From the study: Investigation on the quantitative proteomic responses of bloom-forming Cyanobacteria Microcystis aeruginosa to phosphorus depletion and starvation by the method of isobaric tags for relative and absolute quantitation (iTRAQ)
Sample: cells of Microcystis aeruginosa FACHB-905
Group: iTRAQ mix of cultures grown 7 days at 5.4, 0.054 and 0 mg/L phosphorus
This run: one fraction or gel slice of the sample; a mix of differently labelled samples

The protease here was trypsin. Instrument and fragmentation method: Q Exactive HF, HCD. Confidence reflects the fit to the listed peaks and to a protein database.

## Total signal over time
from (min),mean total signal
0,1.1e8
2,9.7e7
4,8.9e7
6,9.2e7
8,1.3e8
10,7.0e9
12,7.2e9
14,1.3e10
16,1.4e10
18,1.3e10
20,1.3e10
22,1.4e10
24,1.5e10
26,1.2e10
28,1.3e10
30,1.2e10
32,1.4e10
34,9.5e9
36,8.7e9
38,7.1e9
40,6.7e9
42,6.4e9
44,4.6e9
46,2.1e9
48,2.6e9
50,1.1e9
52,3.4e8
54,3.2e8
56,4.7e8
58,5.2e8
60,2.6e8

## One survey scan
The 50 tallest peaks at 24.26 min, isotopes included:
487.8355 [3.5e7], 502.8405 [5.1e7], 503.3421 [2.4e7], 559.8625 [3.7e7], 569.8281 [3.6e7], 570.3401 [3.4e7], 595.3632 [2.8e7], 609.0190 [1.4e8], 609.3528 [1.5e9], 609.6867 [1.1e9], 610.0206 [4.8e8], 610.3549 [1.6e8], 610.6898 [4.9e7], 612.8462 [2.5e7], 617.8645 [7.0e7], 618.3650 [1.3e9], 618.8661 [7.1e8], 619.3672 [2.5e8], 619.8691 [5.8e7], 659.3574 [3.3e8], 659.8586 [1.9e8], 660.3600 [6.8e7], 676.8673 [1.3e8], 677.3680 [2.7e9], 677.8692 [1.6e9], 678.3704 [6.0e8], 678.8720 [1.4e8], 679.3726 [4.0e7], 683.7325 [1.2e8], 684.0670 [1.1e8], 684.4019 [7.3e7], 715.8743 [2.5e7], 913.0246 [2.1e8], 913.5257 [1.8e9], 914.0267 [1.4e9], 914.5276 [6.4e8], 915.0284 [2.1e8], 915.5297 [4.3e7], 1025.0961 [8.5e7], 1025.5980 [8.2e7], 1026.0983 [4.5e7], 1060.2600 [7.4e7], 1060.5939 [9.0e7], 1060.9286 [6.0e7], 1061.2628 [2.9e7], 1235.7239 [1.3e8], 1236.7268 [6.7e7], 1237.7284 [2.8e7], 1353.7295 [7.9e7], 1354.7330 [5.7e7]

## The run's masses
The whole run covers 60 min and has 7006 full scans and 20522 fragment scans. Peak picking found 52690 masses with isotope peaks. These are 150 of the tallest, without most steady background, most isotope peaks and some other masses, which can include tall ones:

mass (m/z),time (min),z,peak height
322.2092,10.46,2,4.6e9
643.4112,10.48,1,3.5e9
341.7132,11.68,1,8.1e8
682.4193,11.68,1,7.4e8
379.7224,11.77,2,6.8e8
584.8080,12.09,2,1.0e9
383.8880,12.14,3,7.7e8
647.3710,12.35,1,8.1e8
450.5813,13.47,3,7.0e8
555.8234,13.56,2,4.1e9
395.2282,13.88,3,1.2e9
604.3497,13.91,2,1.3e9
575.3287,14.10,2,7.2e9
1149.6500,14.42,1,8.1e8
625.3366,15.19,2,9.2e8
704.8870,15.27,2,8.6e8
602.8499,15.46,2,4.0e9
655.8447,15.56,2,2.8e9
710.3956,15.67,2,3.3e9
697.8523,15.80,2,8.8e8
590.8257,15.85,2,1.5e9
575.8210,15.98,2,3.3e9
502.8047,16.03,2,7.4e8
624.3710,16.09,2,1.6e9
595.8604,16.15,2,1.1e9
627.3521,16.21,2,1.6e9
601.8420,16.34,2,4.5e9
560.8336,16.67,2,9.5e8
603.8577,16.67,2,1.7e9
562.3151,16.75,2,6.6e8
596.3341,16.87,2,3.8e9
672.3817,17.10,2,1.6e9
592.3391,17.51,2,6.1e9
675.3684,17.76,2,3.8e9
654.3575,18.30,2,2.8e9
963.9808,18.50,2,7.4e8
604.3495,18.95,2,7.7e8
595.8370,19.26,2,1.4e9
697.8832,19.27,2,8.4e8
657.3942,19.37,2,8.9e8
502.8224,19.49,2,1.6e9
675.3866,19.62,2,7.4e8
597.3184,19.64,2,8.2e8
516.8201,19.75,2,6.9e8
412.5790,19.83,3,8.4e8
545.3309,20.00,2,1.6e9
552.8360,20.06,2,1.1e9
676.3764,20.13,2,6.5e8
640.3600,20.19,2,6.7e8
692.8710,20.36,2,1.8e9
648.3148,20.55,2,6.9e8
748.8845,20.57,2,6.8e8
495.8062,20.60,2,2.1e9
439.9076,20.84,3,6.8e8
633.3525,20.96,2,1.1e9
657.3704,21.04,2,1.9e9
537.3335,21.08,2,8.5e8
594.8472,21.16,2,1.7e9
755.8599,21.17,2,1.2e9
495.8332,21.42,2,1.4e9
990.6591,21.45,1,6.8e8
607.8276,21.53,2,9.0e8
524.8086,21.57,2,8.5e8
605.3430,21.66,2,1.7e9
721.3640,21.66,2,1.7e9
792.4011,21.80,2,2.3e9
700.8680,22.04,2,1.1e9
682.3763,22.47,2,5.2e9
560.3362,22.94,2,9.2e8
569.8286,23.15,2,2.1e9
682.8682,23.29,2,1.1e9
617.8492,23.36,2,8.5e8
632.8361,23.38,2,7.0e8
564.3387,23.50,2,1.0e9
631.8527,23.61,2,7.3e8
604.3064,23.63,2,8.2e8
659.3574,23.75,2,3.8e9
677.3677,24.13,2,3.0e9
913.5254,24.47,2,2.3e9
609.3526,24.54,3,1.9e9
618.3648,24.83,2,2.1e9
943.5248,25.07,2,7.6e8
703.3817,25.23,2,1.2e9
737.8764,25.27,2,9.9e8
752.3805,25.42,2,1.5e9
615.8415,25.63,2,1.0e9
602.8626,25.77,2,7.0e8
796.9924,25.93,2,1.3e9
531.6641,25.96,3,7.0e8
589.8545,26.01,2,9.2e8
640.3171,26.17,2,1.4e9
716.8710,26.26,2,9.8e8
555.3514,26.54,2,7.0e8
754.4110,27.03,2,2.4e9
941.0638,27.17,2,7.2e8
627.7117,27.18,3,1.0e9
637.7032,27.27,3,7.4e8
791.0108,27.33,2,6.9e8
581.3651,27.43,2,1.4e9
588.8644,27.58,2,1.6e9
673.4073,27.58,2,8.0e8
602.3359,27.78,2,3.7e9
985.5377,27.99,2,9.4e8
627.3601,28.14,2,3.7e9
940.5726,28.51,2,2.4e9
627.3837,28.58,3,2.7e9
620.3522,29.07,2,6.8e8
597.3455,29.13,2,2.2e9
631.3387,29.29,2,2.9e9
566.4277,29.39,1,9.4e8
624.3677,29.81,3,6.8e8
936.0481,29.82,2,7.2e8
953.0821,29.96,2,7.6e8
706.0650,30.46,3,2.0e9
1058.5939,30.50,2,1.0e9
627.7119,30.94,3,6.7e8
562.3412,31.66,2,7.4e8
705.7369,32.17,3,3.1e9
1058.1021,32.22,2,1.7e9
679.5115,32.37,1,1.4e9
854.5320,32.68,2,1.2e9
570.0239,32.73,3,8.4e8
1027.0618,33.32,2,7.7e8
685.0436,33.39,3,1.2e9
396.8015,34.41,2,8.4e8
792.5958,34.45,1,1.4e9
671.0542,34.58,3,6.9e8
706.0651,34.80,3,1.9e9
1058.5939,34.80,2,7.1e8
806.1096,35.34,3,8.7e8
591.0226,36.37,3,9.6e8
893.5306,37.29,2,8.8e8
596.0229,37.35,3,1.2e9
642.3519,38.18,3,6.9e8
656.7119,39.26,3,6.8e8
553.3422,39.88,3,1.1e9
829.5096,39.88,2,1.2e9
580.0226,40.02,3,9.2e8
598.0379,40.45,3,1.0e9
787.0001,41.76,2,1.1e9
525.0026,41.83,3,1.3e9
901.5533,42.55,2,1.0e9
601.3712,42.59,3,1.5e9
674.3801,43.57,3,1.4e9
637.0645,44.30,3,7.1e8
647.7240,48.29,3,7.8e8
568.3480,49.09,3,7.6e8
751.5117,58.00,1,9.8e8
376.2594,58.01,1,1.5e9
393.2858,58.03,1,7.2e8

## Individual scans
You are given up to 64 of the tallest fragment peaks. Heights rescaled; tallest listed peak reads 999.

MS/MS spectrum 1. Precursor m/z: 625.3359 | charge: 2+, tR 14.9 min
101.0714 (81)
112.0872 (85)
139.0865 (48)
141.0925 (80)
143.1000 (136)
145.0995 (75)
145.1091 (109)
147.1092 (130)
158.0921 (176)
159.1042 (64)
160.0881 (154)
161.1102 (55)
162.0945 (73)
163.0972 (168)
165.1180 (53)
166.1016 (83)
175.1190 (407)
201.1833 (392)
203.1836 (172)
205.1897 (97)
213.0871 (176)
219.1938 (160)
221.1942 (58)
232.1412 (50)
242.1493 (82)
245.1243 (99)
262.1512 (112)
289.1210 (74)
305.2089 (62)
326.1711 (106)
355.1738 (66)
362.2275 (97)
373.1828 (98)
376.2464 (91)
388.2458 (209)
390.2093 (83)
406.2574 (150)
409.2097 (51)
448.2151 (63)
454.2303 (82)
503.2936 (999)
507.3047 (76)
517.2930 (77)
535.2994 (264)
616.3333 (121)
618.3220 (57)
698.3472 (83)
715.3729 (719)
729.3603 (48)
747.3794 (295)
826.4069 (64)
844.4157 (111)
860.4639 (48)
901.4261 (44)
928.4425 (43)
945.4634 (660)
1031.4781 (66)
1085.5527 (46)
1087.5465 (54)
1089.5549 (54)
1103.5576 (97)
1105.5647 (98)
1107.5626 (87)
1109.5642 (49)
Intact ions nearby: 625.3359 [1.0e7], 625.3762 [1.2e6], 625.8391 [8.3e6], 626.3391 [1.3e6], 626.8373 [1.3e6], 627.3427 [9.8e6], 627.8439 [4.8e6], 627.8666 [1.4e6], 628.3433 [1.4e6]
Candidate: (itraq8)-TEPDIQSR
Estimated confidence: high
Close rivals: none in contention
Protein: Phycobiliprotein ApcE (apcE, B0JW16)
Ions assigned: y4 (503.2936) | y6 (715.3729) | y1 (175.1190) | b4 (747.3794) | b2 (535.2994) | y1-NH3 (158.0921) | internal PD (213.0871) | b1 (406.2574) | precursor-H2O 2+ (616.3333) | y2 (262.1512) | y7 (844.4157) | internal PDI (326.1711) | y2-NH3 (245.1243) | y3-NH3 (373.1828) | immonium R-NH3 (112.0872) | y3 (390.2093) | y6-NH3 (698.3472) | internal PDIQ (454.2303) | internal IQ (242.1493) | immonium Q (101.0714) | b2-H2O (517.2930) | a2 (507.3047) | y7-H2O (826.4069) | y5 (618.3220) | b5 (860.4639)

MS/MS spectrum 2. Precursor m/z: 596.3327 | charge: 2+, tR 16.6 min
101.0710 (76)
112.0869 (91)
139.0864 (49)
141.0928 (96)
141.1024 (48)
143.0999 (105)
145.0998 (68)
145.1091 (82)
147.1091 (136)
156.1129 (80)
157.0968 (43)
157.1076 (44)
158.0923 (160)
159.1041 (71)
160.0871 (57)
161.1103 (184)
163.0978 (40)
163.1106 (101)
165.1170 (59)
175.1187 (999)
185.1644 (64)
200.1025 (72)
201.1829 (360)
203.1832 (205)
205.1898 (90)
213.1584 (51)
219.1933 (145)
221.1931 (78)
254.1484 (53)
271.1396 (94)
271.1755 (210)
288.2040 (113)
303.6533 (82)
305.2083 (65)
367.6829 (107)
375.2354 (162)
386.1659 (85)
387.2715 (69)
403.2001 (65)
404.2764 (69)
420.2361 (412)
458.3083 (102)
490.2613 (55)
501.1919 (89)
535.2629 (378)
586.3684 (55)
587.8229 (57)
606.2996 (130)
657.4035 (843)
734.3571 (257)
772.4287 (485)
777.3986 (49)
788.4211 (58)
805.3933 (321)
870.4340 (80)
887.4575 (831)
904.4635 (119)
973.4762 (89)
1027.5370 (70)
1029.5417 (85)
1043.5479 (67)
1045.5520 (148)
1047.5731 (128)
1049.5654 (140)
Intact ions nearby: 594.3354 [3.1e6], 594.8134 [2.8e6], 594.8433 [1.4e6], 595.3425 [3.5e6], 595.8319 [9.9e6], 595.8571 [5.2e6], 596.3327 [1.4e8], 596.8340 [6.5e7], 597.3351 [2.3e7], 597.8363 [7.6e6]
Candidate: (itraq8)-DDAQAVIR
Estimated confidence: high
Close rivals: none in contention
Protein: Phycobilisome rod linker polypeptide (cpcC1, B0JHB8)
Ions assigned: y1 (175.1187) | y6 (657.4035) | b6-NH3 (887.4575) | y7 (772.4287) | b1 (420.2361) | b2 (535.2629) | b5 (805.3933) | b4 (734.3571) | y2-NH3 (271.1755) | y1-NH3 (158.0923) | b3 (606.2996) | b6 (904.4635) | y2 (288.2040) | y4 (458.3083) | internal AQA (271.1396) | immonium R-NH3 (112.0869) | internal DAQA (386.1659) | immonium Q (101.0710) | internal AQ (200.1025) | y3 (387.2715) | internal VI-CO (185.1644) | precursor-NH3 2+ (587.8229) | y5 (586.3684) | internal VI (213.1584) | a5 (777.3986) | y1-H2O (157.1076)

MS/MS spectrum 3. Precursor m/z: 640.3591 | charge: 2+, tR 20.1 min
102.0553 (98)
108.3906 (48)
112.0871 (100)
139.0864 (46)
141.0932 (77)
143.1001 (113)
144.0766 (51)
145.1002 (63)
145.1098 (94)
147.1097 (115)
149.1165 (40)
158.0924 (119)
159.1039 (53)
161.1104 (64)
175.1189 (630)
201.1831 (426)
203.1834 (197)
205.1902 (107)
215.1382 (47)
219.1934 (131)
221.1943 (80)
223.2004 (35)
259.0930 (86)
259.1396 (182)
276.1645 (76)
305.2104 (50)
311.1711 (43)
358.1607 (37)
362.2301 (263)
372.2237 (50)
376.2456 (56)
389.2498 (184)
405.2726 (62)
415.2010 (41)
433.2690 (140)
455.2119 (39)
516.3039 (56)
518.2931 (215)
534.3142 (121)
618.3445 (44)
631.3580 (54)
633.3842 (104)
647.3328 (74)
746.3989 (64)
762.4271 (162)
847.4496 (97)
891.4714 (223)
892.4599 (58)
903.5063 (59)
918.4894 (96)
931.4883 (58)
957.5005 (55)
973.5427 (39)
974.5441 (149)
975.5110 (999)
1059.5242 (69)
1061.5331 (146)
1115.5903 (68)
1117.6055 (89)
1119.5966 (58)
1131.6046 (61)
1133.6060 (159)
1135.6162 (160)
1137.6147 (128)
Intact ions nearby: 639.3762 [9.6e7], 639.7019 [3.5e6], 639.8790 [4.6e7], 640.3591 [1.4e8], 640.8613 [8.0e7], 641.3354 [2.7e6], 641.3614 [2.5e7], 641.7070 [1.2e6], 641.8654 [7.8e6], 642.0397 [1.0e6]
Candidate: (itraq8)-GATVEEITR
Estimated confidence: high
Close rivals: none in contention
Protein: Chitinase (MAE_26300, B0JIF4)
Ions assigned: y1 (175.1189) | b1 (362.2301) | b6 (891.4714) | y4 (518.2931) | y3 (389.2498) | y2-NH3 (259.1396) | b5 (762.4271) | b2 (433.2690) | b3 (534.3142) | y1-NH3 (158.0924) | b4 (633.3842) | immonium R-NH3 (112.0871) | immonium E (102.0553) | y7 (847.4496) | y8 (918.4894) | y2 (276.1645) | y5 (647.3328) | y6 (746.3989) | a2 (405.2726) | b3-H2O (516.3039) | precursor-H2O 2+ (631.3580) | y3-NH3 (372.2237) | intact tag (305.2104) | internal VEE (358.1607)

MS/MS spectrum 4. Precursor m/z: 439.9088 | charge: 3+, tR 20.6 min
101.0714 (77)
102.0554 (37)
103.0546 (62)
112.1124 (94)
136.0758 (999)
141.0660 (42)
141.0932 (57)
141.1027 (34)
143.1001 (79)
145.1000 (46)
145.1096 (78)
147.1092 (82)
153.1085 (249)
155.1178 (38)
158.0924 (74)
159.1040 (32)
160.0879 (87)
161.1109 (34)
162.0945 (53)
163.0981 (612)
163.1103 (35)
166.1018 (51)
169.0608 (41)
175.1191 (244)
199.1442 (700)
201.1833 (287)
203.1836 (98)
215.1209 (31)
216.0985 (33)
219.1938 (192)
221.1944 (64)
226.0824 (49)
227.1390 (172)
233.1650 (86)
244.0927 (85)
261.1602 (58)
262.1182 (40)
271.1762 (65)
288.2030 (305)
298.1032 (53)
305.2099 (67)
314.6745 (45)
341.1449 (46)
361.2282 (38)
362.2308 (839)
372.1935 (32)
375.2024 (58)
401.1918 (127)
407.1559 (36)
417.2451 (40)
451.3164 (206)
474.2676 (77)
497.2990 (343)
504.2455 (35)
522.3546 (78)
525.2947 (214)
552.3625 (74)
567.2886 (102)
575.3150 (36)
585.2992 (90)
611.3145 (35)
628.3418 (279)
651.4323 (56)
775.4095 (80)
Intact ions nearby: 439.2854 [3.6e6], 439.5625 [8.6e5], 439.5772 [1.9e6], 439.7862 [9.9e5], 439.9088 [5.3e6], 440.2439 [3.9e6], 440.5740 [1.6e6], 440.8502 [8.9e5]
Candidate: (itraq8)-GYFATGELR
Estimated confidence: high
Close rivals: none in contention
Protein: Allophycocyanin beta subunit (apcB, B0JRU8)
Ions assigned: immonium Y (136.0758) | b1 (362.2308) | a2 (497.2990) | y2 (288.2030) | y6-H2O (628.3418) | y1 (175.1191) | b2 (525.2947) | y7-H2O (775.4095) | y4 (474.2676) | y1-NH3 (158.0924) | intact tag (305.2099) | y2-NH3 (271.1762) | y6-H2O 2+ (314.6745) | y3 (417.2451) | immonium E (102.0554) | y5 (575.3150)

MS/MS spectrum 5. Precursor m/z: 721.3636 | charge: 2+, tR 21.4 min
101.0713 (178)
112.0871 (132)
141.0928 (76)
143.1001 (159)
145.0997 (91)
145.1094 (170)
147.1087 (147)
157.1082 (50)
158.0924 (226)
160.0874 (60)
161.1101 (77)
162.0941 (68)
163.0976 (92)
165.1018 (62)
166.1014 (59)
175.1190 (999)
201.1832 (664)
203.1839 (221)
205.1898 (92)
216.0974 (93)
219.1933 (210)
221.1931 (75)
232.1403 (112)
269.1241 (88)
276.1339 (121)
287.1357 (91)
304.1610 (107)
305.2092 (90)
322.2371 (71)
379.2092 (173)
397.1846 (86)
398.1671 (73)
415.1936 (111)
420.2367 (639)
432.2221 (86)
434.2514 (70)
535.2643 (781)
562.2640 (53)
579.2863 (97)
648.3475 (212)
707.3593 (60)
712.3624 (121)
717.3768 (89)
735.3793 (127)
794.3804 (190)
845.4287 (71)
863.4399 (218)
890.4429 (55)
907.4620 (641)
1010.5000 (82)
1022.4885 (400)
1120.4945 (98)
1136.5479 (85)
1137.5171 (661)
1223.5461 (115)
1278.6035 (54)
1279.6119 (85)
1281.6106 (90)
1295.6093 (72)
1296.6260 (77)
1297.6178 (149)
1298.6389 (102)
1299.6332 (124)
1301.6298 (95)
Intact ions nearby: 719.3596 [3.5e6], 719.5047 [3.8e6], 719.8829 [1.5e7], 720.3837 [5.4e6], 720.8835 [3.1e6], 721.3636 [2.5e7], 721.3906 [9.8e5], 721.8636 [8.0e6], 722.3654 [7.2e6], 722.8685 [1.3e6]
Candidate: (itraq8)-DDLSQFQER
Estimated confidence: high
Close rivals: none in contention
Protein: Gas vesicle protein C (gvpC, B0JPL0)
Ions assigned: y1 (175.1190) | b2 (535.2643) | y7 (907.4620) | b1 (420.2367) | y8 (1022.4885) | y1-NH3 (158.0924) | b5 (863.4399) | b3 (648.3475) | y6 (794.3804) | immonium Q (101.0713) | immonium R-NH3 (112.0871) | b4 (735.3793) | precursor-H2O 2+ (712.3624) | internal QF (276.1339) | y3-NH3 (415.1936) | y2 (304.1610) | y4 (579.2863) | internal SQ (216.0974) | y2-NH3 (287.1357) | b4-H2O (717.3768) | y3 (432.2221) | b6 (1010.5000) | b5-H2O (845.4287) | y7-NH3 (890.4429) | y4-NH3 (562.2640) | y1-H2O (157.1082)

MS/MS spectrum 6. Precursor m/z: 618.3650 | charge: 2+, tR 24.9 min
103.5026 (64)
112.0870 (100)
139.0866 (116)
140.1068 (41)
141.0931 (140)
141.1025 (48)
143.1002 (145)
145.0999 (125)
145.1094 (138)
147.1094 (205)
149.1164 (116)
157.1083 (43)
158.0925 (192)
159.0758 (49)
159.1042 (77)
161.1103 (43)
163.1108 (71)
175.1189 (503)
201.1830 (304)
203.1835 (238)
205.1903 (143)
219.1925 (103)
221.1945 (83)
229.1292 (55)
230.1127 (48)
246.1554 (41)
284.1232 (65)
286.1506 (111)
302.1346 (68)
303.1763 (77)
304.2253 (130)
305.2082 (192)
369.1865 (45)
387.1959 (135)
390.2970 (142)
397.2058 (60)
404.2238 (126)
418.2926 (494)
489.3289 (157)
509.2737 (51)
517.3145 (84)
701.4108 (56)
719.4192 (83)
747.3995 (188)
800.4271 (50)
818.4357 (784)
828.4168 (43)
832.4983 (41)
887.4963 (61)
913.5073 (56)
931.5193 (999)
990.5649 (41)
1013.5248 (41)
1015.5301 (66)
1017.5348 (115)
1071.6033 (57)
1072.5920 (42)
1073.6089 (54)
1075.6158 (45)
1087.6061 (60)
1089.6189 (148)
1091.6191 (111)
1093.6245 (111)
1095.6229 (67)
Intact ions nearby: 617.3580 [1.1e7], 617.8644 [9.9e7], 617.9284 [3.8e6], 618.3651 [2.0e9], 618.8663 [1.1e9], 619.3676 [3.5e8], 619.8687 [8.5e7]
Candidate: (itraq8)-IAETLTGAR
Estimated confidence: high
Close rivals: none in contention
Protein: Allophycocyanin alpha chain (apcA, B0JRU9)
Ions assigned: y8 (818.4357) | y1 (175.1189) | b1 (418.2926) | y1-NH3 (158.0925) | y7 (747.3995) | b2 (489.3289) | a1 (390.2970) | y4-NH3 (387.1959) | y4 (404.2238) | y3-NH3 (286.1506) | immonium R-NH3 (112.0870) | y5 (517.3145) | b4 (719.4192) | y3 (303.1763) | internal AET (302.1346) | internal AET-H2O (284.1232) | b4-H2O (701.4108) | y2-NH3 (229.1292) | y8-H2O (800.4271) | internal TGA (230.1127) | y1-H2O (157.1083) | y2 (246.1554) | b5 (832.4983) | b7 (990.5649)

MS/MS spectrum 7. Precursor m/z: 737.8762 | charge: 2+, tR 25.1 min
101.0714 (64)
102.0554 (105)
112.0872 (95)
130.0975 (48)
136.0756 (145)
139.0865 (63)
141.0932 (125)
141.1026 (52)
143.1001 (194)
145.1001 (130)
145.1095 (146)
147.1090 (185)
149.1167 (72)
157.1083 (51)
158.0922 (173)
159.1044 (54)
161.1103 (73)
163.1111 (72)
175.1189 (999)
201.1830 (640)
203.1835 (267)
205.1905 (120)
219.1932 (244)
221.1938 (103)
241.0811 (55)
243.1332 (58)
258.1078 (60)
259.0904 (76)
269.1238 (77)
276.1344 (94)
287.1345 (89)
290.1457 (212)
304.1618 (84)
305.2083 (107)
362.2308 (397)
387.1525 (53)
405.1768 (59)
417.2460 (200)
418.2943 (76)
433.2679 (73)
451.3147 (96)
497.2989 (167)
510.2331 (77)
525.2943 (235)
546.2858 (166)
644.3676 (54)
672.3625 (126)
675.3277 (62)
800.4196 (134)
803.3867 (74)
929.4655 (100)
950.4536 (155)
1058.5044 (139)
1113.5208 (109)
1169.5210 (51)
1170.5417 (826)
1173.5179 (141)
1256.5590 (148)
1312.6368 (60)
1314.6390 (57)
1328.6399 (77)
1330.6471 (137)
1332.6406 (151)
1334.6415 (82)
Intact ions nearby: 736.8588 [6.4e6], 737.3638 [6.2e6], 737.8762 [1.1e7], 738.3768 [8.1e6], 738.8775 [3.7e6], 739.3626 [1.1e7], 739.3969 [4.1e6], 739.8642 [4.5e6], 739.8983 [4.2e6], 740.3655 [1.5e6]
Candidate: (itraq8)-GYFQEEIER
Estimated confidence: high
Close rivals: none in contention
Protein: Photosystem II CP47 reaction center protein (psbB, B0JLU7)
Ions assigned: y1 (175.1189) | b1 (362.2308) | b2 (525.2943) | y3 (417.2460) | y1-NH3 (158.0922) | a2 (497.2989) | y4 (546.2858) | y7 (950.4536) | immonium Y (136.0756) | b6 (1058.5044) | b4 (800.4196) | b3 (672.3625) | y8 (1113.5208) | immonium E (102.0554) | b5 (929.4655) | immonium R-NH3 (112.0872) | y2-NH3 (287.1345) | y2 (304.1618) | y6 (803.3867) | immonium Q (101.0714) | y5 (675.3277) | internal FQE (405.1768) | a3 (644.3676) | internal QEE (387.1525) | y1-H2O (157.1083)

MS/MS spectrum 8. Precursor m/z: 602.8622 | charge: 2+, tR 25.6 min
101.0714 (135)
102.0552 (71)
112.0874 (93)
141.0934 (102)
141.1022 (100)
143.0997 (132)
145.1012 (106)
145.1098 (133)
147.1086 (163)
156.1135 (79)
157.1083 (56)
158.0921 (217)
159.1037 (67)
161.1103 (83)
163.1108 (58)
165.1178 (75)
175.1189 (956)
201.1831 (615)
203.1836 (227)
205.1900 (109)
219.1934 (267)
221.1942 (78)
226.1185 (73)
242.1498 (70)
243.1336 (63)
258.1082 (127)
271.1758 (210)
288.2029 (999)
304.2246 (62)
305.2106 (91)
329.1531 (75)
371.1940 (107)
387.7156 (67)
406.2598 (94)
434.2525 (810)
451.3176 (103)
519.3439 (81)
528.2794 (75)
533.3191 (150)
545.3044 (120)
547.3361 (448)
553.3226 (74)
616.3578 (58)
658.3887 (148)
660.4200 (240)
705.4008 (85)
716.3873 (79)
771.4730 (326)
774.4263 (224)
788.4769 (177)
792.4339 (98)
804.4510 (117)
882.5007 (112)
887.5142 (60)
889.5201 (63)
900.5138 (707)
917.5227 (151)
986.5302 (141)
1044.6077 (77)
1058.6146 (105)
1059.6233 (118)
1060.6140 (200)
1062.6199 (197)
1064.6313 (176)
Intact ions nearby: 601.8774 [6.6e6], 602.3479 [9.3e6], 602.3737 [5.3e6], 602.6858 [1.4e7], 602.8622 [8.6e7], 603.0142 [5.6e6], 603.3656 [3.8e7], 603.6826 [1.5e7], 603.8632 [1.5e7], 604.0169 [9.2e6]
Candidate: (itraq8)-ELIQEIR
Estimated confidence: high
Close rivals: none in contention
Protein: D-fructose 1,6-bisphosphatase class 2/sedoheptulose 1,7-bisphosphatase (MAE_30020, B0JKN5)
Ions assigned: y2 (288.2029) | y1 (175.1189) | b1 (434.2525) | b2 (547.3361) | y6 (771.4730) | b3 (660.4200) | y1-NH3 (158.0921) | y2-NH3 (271.1758) | b4 (788.4769) | b5 (917.5227) | y5 (658.3887) | immonium Q (101.0714) | internal QE (258.1082) | y4 (545.3044) | internal IQE (371.1940) | a1 (406.2598) | immonium R-NH3 (112.0874) | intact tag (305.2106) | a2 (519.3439) | y4-NH3 (528.2794) | immonium E (102.0552) | internal IQ (242.1498) | internal EI (243.1336) | y1-H2O (157.1083)

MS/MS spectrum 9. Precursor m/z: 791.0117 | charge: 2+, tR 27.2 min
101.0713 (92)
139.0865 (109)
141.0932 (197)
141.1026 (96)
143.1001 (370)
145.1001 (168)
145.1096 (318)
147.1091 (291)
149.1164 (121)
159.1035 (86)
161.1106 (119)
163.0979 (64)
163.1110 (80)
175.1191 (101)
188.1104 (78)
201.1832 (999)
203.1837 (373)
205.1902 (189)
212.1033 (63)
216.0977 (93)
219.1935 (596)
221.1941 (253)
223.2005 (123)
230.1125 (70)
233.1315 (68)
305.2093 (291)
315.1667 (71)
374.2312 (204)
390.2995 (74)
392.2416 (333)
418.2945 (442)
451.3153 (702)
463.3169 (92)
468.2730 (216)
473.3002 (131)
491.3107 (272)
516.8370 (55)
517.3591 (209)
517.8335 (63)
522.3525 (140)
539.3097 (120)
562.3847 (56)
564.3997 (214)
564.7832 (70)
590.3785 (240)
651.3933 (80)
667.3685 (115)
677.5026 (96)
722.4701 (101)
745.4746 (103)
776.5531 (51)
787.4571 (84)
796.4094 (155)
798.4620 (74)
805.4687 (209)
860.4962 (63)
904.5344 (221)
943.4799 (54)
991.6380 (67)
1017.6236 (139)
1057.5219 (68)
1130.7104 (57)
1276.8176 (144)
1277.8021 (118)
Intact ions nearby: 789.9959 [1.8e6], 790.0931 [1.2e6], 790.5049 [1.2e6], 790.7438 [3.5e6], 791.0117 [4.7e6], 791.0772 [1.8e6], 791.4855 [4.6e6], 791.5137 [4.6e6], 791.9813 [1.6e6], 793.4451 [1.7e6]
Candidate: (itraq8)-SVVSQVILK(itraq8)
Estimated confidence: high
Close rivals: none in contention
Protein: Allophycocyanin-B (apcD, B0JUJ7)
Ions assigned: y1 (451.3153) | b1 (392.2416) | intact tag (305.2093) | b2 (491.3107) | b3 (590.3785) | b6 (904.5344) | y2 (564.3997) | b5 (805.4687) | b7 (1017.6236) | b2-H2O (473.3002) | immonium Q (101.0713) | a2 (463.3169) | b5-H2O (787.4571) | internal VSQ (315.1667) | y6 (991.6380) | b8 (1130.7104) | a3 (562.3847) | y4 (776.5531)

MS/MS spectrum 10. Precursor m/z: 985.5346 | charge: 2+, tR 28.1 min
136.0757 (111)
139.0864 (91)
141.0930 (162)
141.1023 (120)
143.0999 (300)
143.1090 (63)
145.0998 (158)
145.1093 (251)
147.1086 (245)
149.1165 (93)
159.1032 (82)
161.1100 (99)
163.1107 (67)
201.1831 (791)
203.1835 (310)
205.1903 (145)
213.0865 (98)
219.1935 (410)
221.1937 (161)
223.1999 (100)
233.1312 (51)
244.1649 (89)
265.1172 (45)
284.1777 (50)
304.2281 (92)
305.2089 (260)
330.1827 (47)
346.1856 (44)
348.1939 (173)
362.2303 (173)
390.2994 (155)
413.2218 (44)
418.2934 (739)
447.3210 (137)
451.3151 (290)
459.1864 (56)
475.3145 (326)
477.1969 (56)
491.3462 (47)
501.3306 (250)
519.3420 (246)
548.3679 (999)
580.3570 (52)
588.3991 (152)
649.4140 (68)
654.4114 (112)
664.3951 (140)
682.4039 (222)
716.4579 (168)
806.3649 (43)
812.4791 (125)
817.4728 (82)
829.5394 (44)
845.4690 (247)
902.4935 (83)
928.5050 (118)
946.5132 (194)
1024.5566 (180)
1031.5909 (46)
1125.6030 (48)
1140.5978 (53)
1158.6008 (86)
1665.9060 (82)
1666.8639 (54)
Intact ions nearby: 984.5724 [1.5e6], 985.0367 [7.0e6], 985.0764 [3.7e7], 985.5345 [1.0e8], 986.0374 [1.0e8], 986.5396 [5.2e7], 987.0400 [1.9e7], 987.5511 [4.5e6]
Candidate: (itraq8)-LTYYTPDYTPK(itraq8)
Estimated confidence: high
Close rivals: none in contention
Protein: Ribulose bisphosphate carboxylase large chain (cbbL, B0JVL8)
Ions assigned: y2 (548.3679) | b1 (418.2934) | y1 (451.3151) | intact tag (305.2089) | b2-H2O (501.3306) | b4 (845.4690) | b2 (519.3420) | b3 (682.4039) | b5 (946.5132) | y6 (1024.5566) | a1 (390.2994) | b3-H2O (664.3951) | y4 (812.4791) | b5-H2O (928.5050) | a3 (654.4114) | immonium Y (136.0757) | internal PD (213.0865) | b7 (1158.6008) | a4 (817.4728) | y3 (649.4140) | internal YTPD (477.1969) | y7 (1125.6030) | a2 (491.3462) | internal TY (265.1172)

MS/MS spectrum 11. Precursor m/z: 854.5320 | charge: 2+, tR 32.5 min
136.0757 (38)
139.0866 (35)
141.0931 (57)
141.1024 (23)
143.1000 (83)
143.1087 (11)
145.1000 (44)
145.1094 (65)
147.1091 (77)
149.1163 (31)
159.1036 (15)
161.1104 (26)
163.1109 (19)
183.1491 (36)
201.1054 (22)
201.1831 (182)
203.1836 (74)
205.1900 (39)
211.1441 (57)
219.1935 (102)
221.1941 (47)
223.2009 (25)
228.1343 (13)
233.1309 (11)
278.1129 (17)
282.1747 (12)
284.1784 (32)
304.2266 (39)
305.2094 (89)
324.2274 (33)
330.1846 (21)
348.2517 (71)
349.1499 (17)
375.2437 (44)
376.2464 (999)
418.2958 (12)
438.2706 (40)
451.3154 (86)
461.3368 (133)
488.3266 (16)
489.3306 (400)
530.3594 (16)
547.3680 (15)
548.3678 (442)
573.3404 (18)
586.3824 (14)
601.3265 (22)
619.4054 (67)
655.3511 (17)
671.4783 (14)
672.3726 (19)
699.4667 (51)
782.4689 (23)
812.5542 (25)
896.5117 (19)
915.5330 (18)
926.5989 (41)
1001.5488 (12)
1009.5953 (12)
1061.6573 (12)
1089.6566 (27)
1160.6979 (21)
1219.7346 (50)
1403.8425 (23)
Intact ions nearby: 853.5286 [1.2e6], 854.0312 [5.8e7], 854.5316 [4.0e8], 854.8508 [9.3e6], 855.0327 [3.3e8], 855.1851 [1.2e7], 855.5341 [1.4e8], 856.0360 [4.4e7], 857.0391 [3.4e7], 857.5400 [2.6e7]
Candidate: (itraq8)-AIPLLNYAPK(itraq8)
Estimated confidence: high
Close rivals: none in contention
Protein: Phycobilisome rod-core linker polypeptide (cpcG, B0JVR3)
Ions assigned: b1 (376.2464) | y2 (548.3678) | b2 (489.3306) | a2 (461.3368) | intact tag (305.2094) | y1 (451.3154) | a1 (348.2517) | y3 (619.4054) | internal IP (211.1441) | b4 (699.4667) | y8 (1219.7346) | b6 (926.5989) | internal PLLN (438.2706) | immonium Y (136.0757) | internal IP-CO (183.1491) | internal IPL (324.2274) | b7 (1089.6566) | b5 (812.5542) | y4 (782.4689) | b8 (1160.6979) | internal PLLNYA (672.3726) | y5 (896.5117) | internal NY (278.1129) | internal NYA (349.1499) | y2-H2O (530.3594) | b3 (586.3824) | internal LN (228.1343) | y6 (1009.5953) | a7 (1061.6573)

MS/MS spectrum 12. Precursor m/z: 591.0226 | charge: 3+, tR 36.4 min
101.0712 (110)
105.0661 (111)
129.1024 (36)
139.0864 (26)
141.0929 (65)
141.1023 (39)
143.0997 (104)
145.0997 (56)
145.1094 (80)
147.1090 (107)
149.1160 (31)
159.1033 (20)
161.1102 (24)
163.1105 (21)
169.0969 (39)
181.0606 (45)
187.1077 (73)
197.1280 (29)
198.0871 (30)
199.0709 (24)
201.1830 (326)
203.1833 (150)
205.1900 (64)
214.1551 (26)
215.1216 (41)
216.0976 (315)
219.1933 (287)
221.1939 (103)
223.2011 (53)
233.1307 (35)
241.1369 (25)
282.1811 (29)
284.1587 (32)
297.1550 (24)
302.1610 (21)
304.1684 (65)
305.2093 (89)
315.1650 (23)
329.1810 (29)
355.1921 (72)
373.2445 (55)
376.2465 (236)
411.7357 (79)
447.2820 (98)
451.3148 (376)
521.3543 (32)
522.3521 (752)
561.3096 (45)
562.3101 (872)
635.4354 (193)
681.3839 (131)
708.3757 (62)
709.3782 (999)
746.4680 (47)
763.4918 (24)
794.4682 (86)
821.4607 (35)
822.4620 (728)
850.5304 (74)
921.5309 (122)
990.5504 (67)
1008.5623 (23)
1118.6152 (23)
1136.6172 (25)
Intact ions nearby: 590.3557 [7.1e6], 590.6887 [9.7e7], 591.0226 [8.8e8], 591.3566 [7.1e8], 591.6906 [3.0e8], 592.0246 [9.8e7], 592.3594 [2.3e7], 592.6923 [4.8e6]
Candidate: (itraq8)-AADFLVSQIAK(itraq8)
Estimated confidence: high
Close rivals: none in contention
Protein: Chaperonin GroEL (groEL1, B0JUI2)
Ions assigned: b4 (709.3782) | b3 (562.3101) | y2 (522.3521) | b5 (822.4620) | y1 (451.3148) | internal SQ (216.0976) | b1 (376.2465) | y3 (635.4354) | a4 (681.3839) | b6 (921.5309) | immonium Q (101.0712) | b2 (447.2820) | intact tag (305.2093) | a5 (794.4682) | y5 (850.5304) | internal VS (187.1077) | b7-H2O (990.5504) | y4-NH3 (746.4680) | internal VS-H2O (169.0969) | internal SQ-H2O (198.0871) | internal SQI (329.1810) | b8 (1136.6172) | internal VSQ-H2O (297.1550) | y4 (763.4918) | b7 (1008.5623) | b8-H2O (1118.6152) | internal VSQ (315.1650)

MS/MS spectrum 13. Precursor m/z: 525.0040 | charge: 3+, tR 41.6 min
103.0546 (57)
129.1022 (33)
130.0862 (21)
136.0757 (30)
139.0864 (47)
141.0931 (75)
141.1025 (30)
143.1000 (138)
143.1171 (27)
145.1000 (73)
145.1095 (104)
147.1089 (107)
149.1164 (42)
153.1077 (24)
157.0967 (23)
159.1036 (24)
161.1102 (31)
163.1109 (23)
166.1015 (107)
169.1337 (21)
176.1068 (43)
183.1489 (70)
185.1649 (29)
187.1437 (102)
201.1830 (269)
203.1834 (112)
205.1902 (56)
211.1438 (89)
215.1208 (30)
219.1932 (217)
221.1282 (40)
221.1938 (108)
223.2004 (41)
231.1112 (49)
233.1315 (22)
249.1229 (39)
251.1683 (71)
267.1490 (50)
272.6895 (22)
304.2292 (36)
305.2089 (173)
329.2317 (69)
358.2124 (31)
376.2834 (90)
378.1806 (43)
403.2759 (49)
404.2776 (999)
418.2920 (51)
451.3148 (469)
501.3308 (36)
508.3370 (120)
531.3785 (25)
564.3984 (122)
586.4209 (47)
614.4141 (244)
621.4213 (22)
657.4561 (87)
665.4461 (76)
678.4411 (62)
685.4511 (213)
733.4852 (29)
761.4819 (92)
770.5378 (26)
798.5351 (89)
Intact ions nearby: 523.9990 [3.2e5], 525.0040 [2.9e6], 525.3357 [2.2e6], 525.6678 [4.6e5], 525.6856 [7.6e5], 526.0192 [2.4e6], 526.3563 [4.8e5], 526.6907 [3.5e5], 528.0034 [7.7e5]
Candidate: (itraq8)-VPLFFTIK(itraq8)
Estimated confidence: high
Close rivals: none in contention
Protein: Photosystem II extrinsic protein O (psbO, B0JTE4)
Ions assigned: b1 (404.2776) | y1 (451.3148) | b3 (614.4141) | intact tag (305.2089) | y2 (564.3984) | b4 (761.4819) | a1 (376.2834) | y3 (665.4461) | a3 (586.4209) | b2 (501.3308) | internal PLF (358.2124) | a4 (733.4852)

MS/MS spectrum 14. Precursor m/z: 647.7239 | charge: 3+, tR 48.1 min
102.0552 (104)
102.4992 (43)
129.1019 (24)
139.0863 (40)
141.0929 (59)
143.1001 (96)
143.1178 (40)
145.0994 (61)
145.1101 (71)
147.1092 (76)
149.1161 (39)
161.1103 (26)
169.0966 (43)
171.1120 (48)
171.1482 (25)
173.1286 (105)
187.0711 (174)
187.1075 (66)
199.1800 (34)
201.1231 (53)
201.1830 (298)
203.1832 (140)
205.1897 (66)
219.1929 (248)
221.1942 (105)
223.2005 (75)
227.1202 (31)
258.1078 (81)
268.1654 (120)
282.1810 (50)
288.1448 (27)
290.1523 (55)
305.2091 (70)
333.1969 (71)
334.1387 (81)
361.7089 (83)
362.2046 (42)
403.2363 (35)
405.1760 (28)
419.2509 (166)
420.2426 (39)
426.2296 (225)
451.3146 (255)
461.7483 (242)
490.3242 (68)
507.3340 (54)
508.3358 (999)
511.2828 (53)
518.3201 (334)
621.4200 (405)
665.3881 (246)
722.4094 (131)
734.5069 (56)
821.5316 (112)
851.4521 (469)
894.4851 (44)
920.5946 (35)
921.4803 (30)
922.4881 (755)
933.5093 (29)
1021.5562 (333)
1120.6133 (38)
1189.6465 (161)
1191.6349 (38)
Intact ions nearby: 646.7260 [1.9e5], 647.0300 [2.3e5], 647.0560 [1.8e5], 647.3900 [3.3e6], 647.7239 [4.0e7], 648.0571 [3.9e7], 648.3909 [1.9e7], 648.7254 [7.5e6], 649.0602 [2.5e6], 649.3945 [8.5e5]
Candidate: (itraq8)-NVFGEAVVSLLGK(itraq8)
Estimated confidence: high
Close rivals: none in contention
Protein: Transketolase (MAE_61820, B0JKF0)
Ions assigned: y2 (508.3358) | b6 (922.4881) | b5 (851.4521) | y3 (621.4200) | b2 (518.3201) | b7 (1021.5562) | y1 (451.3146) | b3 (665.3881) | internal GE (187.0711) | b1 (419.2509) | b9-H2O (1189.6465) | b4 (722.4094) | y5 (821.5316) | internal SL-CO (173.1286) | immonium E (102.0552) | internal GEA (258.1078) | internal FGE (334.1387) | intact tag (305.2091) | a2 (490.3242) | internal VS (187.1075) | y4 (734.5069) | internal SL (201.1231) | internal AV (171.1120) | internal VS-H2O (169.0966) | internal AV-CO (143.1178) | b8 (1120.6133) | y6 (920.5946) | internal FGEA (405.1760)

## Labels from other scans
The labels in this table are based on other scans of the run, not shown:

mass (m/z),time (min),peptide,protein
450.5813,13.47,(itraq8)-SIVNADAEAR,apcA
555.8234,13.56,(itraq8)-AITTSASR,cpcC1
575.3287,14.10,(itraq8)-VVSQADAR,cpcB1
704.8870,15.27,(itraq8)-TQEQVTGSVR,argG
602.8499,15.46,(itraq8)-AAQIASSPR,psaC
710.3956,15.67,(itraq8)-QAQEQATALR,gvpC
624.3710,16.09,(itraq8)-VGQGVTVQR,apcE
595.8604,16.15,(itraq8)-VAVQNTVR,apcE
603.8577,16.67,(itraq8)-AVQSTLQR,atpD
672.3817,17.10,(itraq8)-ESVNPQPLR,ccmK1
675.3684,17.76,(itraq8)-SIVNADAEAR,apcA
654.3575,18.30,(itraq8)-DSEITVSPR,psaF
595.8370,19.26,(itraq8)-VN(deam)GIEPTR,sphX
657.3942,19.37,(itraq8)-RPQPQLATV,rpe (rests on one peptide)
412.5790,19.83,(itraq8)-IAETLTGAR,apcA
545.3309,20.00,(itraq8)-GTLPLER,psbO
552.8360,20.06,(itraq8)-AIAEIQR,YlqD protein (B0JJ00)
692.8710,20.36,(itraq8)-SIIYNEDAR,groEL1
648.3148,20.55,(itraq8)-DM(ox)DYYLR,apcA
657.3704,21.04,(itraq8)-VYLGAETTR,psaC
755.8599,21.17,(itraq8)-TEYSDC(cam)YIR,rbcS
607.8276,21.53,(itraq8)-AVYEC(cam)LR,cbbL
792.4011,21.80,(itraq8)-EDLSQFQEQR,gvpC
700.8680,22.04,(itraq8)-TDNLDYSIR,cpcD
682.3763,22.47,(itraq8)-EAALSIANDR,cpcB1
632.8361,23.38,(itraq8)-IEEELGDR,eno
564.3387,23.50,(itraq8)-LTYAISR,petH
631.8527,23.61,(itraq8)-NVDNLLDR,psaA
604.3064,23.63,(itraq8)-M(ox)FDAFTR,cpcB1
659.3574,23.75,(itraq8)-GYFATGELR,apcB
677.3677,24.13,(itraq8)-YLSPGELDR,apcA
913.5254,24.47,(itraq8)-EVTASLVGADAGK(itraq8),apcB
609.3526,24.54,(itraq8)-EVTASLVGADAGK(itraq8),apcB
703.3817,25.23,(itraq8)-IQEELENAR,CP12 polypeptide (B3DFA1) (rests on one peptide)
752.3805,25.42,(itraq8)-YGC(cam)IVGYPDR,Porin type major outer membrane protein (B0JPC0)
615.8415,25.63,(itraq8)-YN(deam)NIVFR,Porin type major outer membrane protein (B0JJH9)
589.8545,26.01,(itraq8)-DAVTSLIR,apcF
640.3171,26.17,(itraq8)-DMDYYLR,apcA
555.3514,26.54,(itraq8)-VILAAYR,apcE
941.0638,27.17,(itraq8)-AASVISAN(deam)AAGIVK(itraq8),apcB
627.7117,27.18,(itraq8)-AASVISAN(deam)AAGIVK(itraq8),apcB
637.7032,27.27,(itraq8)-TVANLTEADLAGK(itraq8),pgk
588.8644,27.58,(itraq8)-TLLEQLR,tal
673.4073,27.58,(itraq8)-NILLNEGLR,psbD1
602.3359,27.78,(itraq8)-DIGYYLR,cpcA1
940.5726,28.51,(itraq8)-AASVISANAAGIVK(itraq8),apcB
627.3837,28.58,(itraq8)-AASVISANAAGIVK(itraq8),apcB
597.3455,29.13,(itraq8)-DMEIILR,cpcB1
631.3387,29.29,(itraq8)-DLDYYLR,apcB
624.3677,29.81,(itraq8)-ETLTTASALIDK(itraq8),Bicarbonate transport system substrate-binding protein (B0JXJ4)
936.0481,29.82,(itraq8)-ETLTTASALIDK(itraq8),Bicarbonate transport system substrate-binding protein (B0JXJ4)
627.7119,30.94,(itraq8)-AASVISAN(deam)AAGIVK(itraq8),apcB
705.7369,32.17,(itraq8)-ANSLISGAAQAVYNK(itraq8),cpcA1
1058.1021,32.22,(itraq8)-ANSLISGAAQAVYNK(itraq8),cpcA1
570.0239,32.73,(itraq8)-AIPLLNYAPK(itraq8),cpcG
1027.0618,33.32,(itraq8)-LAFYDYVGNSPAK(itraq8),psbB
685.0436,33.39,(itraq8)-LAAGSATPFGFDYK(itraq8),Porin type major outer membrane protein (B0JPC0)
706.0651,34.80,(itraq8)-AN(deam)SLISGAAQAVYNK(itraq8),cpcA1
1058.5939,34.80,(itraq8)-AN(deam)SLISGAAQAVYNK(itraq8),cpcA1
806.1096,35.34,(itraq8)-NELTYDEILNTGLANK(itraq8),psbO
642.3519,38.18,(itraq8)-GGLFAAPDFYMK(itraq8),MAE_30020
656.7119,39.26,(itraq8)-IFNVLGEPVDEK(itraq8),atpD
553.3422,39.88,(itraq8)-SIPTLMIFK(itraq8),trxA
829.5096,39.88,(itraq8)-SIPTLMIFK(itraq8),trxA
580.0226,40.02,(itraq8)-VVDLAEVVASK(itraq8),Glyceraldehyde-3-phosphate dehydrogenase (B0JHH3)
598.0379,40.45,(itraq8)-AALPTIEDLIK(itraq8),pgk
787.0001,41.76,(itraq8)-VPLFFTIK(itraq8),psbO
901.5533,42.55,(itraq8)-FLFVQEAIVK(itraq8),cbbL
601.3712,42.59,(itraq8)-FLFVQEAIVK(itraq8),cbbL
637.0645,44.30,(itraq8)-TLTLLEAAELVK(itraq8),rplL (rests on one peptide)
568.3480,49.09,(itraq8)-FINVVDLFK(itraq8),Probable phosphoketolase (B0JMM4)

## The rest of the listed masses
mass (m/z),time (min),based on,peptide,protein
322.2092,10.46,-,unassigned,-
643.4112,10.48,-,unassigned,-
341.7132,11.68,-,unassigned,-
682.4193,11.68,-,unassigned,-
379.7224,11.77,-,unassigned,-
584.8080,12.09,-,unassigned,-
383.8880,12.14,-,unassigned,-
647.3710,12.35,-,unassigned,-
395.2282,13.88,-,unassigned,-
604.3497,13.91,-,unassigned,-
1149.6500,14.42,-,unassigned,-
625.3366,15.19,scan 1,(itraq8)-TEPDIQSR,apcE
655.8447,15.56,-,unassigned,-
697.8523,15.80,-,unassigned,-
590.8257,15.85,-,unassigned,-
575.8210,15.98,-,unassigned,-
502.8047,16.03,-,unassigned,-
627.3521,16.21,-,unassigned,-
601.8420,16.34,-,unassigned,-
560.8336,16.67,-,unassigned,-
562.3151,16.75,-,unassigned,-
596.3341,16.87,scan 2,(itraq8)-DDAQAVIR,cpcC1
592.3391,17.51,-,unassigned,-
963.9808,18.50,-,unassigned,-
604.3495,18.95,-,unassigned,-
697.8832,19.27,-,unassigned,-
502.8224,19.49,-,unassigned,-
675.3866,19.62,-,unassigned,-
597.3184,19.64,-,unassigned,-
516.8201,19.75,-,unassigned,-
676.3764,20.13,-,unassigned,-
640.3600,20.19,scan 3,(itraq8)-GATVEEITR,Chitinase (B0JIF4)
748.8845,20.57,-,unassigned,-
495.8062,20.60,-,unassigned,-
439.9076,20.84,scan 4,(itraq8)-GYFATGELR,apcB
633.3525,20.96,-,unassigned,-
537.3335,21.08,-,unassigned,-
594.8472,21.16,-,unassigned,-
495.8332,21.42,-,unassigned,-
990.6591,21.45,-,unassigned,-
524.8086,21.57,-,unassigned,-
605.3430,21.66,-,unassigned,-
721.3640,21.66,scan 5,(itraq8)-DDLSQFQER,gvpC
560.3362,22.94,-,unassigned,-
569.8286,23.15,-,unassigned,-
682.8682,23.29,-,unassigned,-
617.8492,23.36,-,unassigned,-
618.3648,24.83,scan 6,(itraq8)-IAETLTGAR,apcA
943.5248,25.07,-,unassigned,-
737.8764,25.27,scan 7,(itraq8)-GYFQEEIER,psbB
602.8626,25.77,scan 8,(itraq8)-ELIQEIR,MAE_30020
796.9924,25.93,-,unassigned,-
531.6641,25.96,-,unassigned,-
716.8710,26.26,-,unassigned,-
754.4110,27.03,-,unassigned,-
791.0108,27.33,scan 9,(itraq8)-SVVSQVILK(itraq8),apcD
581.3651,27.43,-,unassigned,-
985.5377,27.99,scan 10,(itraq8)-LTYYTPDYTPK(itraq8),cbbL
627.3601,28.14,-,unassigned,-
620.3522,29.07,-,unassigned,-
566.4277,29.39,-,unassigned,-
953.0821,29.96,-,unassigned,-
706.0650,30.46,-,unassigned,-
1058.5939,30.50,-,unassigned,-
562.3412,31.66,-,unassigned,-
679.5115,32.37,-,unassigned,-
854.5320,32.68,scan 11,(itraq8)-AIPLLNYAPK(itraq8),cpcG
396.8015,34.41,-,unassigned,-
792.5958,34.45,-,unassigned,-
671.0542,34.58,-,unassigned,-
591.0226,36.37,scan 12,(itraq8)-AADFLVSQIAK(itraq8),groEL1
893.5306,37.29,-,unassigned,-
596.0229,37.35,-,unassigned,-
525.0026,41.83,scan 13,(itraq8)-VPLFFTIK(itraq8),psbO
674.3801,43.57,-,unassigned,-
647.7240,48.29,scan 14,(itraq8)-NVFGEAVVSLLGK(itraq8),Transketolase (B0JKF0)
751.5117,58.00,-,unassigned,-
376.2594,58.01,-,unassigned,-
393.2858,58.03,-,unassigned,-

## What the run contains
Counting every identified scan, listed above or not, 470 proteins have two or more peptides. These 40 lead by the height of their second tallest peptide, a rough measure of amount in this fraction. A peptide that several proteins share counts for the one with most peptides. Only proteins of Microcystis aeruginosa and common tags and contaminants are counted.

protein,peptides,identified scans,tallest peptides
"Phycocyanin beta subunit (cpcB1, B0JHB5)",20,101,7.2e9 5.2e9 2.2e9
"Phycobilisome rod linker polypeptide (cpcC1, B0JHB8)",5,13,4.1e9 3.8e9 5.5e8
"Phycocyanin alpha subunit (cpcA1, B0JHB6)",18,86,3.7e9 3.1e9 5.0e8
"Allophycocyanin alpha chain (apcA, B0JRU9)",6,42,3.8e9 3.0e9 2.1e9
"Allophycocyanin beta subunit (apcB, B0JRU8)",13,126,3.8e9 2.9e9 2.7e9
"Gas vesicle protein C (gvpC, B0JPL0)",4,16,3.3e9 2.3e9 1.7e9
"Photosystem I iron-sulfur center (psaC, B0JJ37)",3,7,4.0e9 1.9e9 5.3e6
"Photosystem II extrinsic protein O (psbO, B0JTE4)",8,35,1.6e9 1.3e9 8.7e8
"Porin type major outer membrane protein (MAE_06090, B0JPC0)",10,43,1.5e9 1.2e9 1.3e8
"Phycobiliprotein ApcE (apcE, B0JW16)",12,25,1.6e9 1.1e9 9.2e8
"Chaperonin GroEL (groEL1, B0JUI2)",12,26,1.8e9 9.6e8 1.6e8
"Ribulose bisphosphate carboxylase large chain (cbbL, B0JVL8)",11,58,1.5e9 9.4e8 9.0e8
"Photosystem II CP47 reaction center protein (psbB, B0JLU7)",4,7,9.9e8 7.7e8 2.7e7
"Phosphoglycerate kinase (pgk, B0JT86)",7,29,1.0e9 7.4e8 4.1e8
"D-fructose 1,6-bisphosphatase class 2/sedoheptulose 1,7-bisphosphatase (MAE_30020, B0JKN5)",5,15,7.0e8 6.9e8 2.9e8
"ATP synthase subunit beta (atpD, B0JFM7)",12,26,1.7e9 6.8e8 2.1e8
"Phycobilisome small rod linker polypeptide (cpcD, B0JT34)",2,6,1.1e9 6.0e8
"Probable phosphoketolase (MAE_34870, B0JMM4)",5,16,7.6e8 5.1e8 3.5e7
"Photosystem II D2 protein (psbD1, B0JR69)",3,9,8.0e8 5.0e8 0
"Glyceraldehyde-3-phosphate dehydrogenase (MAE_34890, B0JMM6)",8,24,5.9e8 4.6e8 3.3e8
"Glyceraldehyde-3-phosphate dehydrogenase (MAE_25030, B0JHH3)",6,28,9.2e8 4.2e8 1.4e8
"ATP-dependent zinc metalloprotease FtsH (ftsH, B0JL29)",8,23,4.4e8 4.2e8 2.8e8
"Uncharacterized protein (MAE_07360, B0JQ99)",2,5,4.8e8 3.6e8
"Aconitate hydratase B (MAE_61240, B0JK92)",5,14,4.5e8 3.2e8 1.0e8
"Peptidyl-prolyl cis-trans isomerase (ppiB, B0JTK1)",5,6,5.0e8 3.0e8 3.2e7
"Ferredoxin--NADP reductase (petH, B0JT35)",8,16,1.0e9 2.8e8 6.8e7
"ATP synthase subunit alpha (atpA, B0JWV1)",6,21,3.0e8 2.6e8 2.5e8
"phosphoribulokinase (prk, B0JPU3)",4,13,3.4e8 2.6e8 2.9e7
"YlqD protein (MAE_58860, B0JJ00)",3,9,1.1e9 2.5e8 0
"Transaldolase (tal, B0JSK1)",3,8,1.6e9 2.5e8 8.0e6
"Allophycocyanin-B (apcD, B0JUJ7)",6,15,6.9e8 2.4e8 1.8e8
"Transketolase (MAE_14970, B0JUD1)",9,13,3.4e8 2.4e8 4.4e7
"SLH domain-containing protein (MAE_43600, B0JSM4)",4,10,2.6e8 2.3e8 7.9e7
"Chitinase (MAE_26300, B0JIF4)",5,7,6.7e8 2.1e8 3.9e7
"Tic22-like protein (MAE_38380, B0JPT6)",5,13,6.3e8 2.0e8 1.6e8
"Sulfate adenylyltransferase (sat, B0JW81)",4,9,2.1e8 2.0e8 1.6e8
"ATP-dependent zinc metalloprotease FtsH (ftsH, B0JN40)",3,7,2.3e8 2.0e8 1.6e8
"Glutamate dehydrogenase (gdhA, B0JQI9)",3,4,2.4e8 1.9e8 1.3e7
"Small ribosomal subunit protein uS7 (rpsG, B0JSE2)",3,11,5.8e8 1.7e8 5.3e7
"Elongation factor G (fus, B0JSE1)",7,9,6.1e8 1.7e8 5.2e7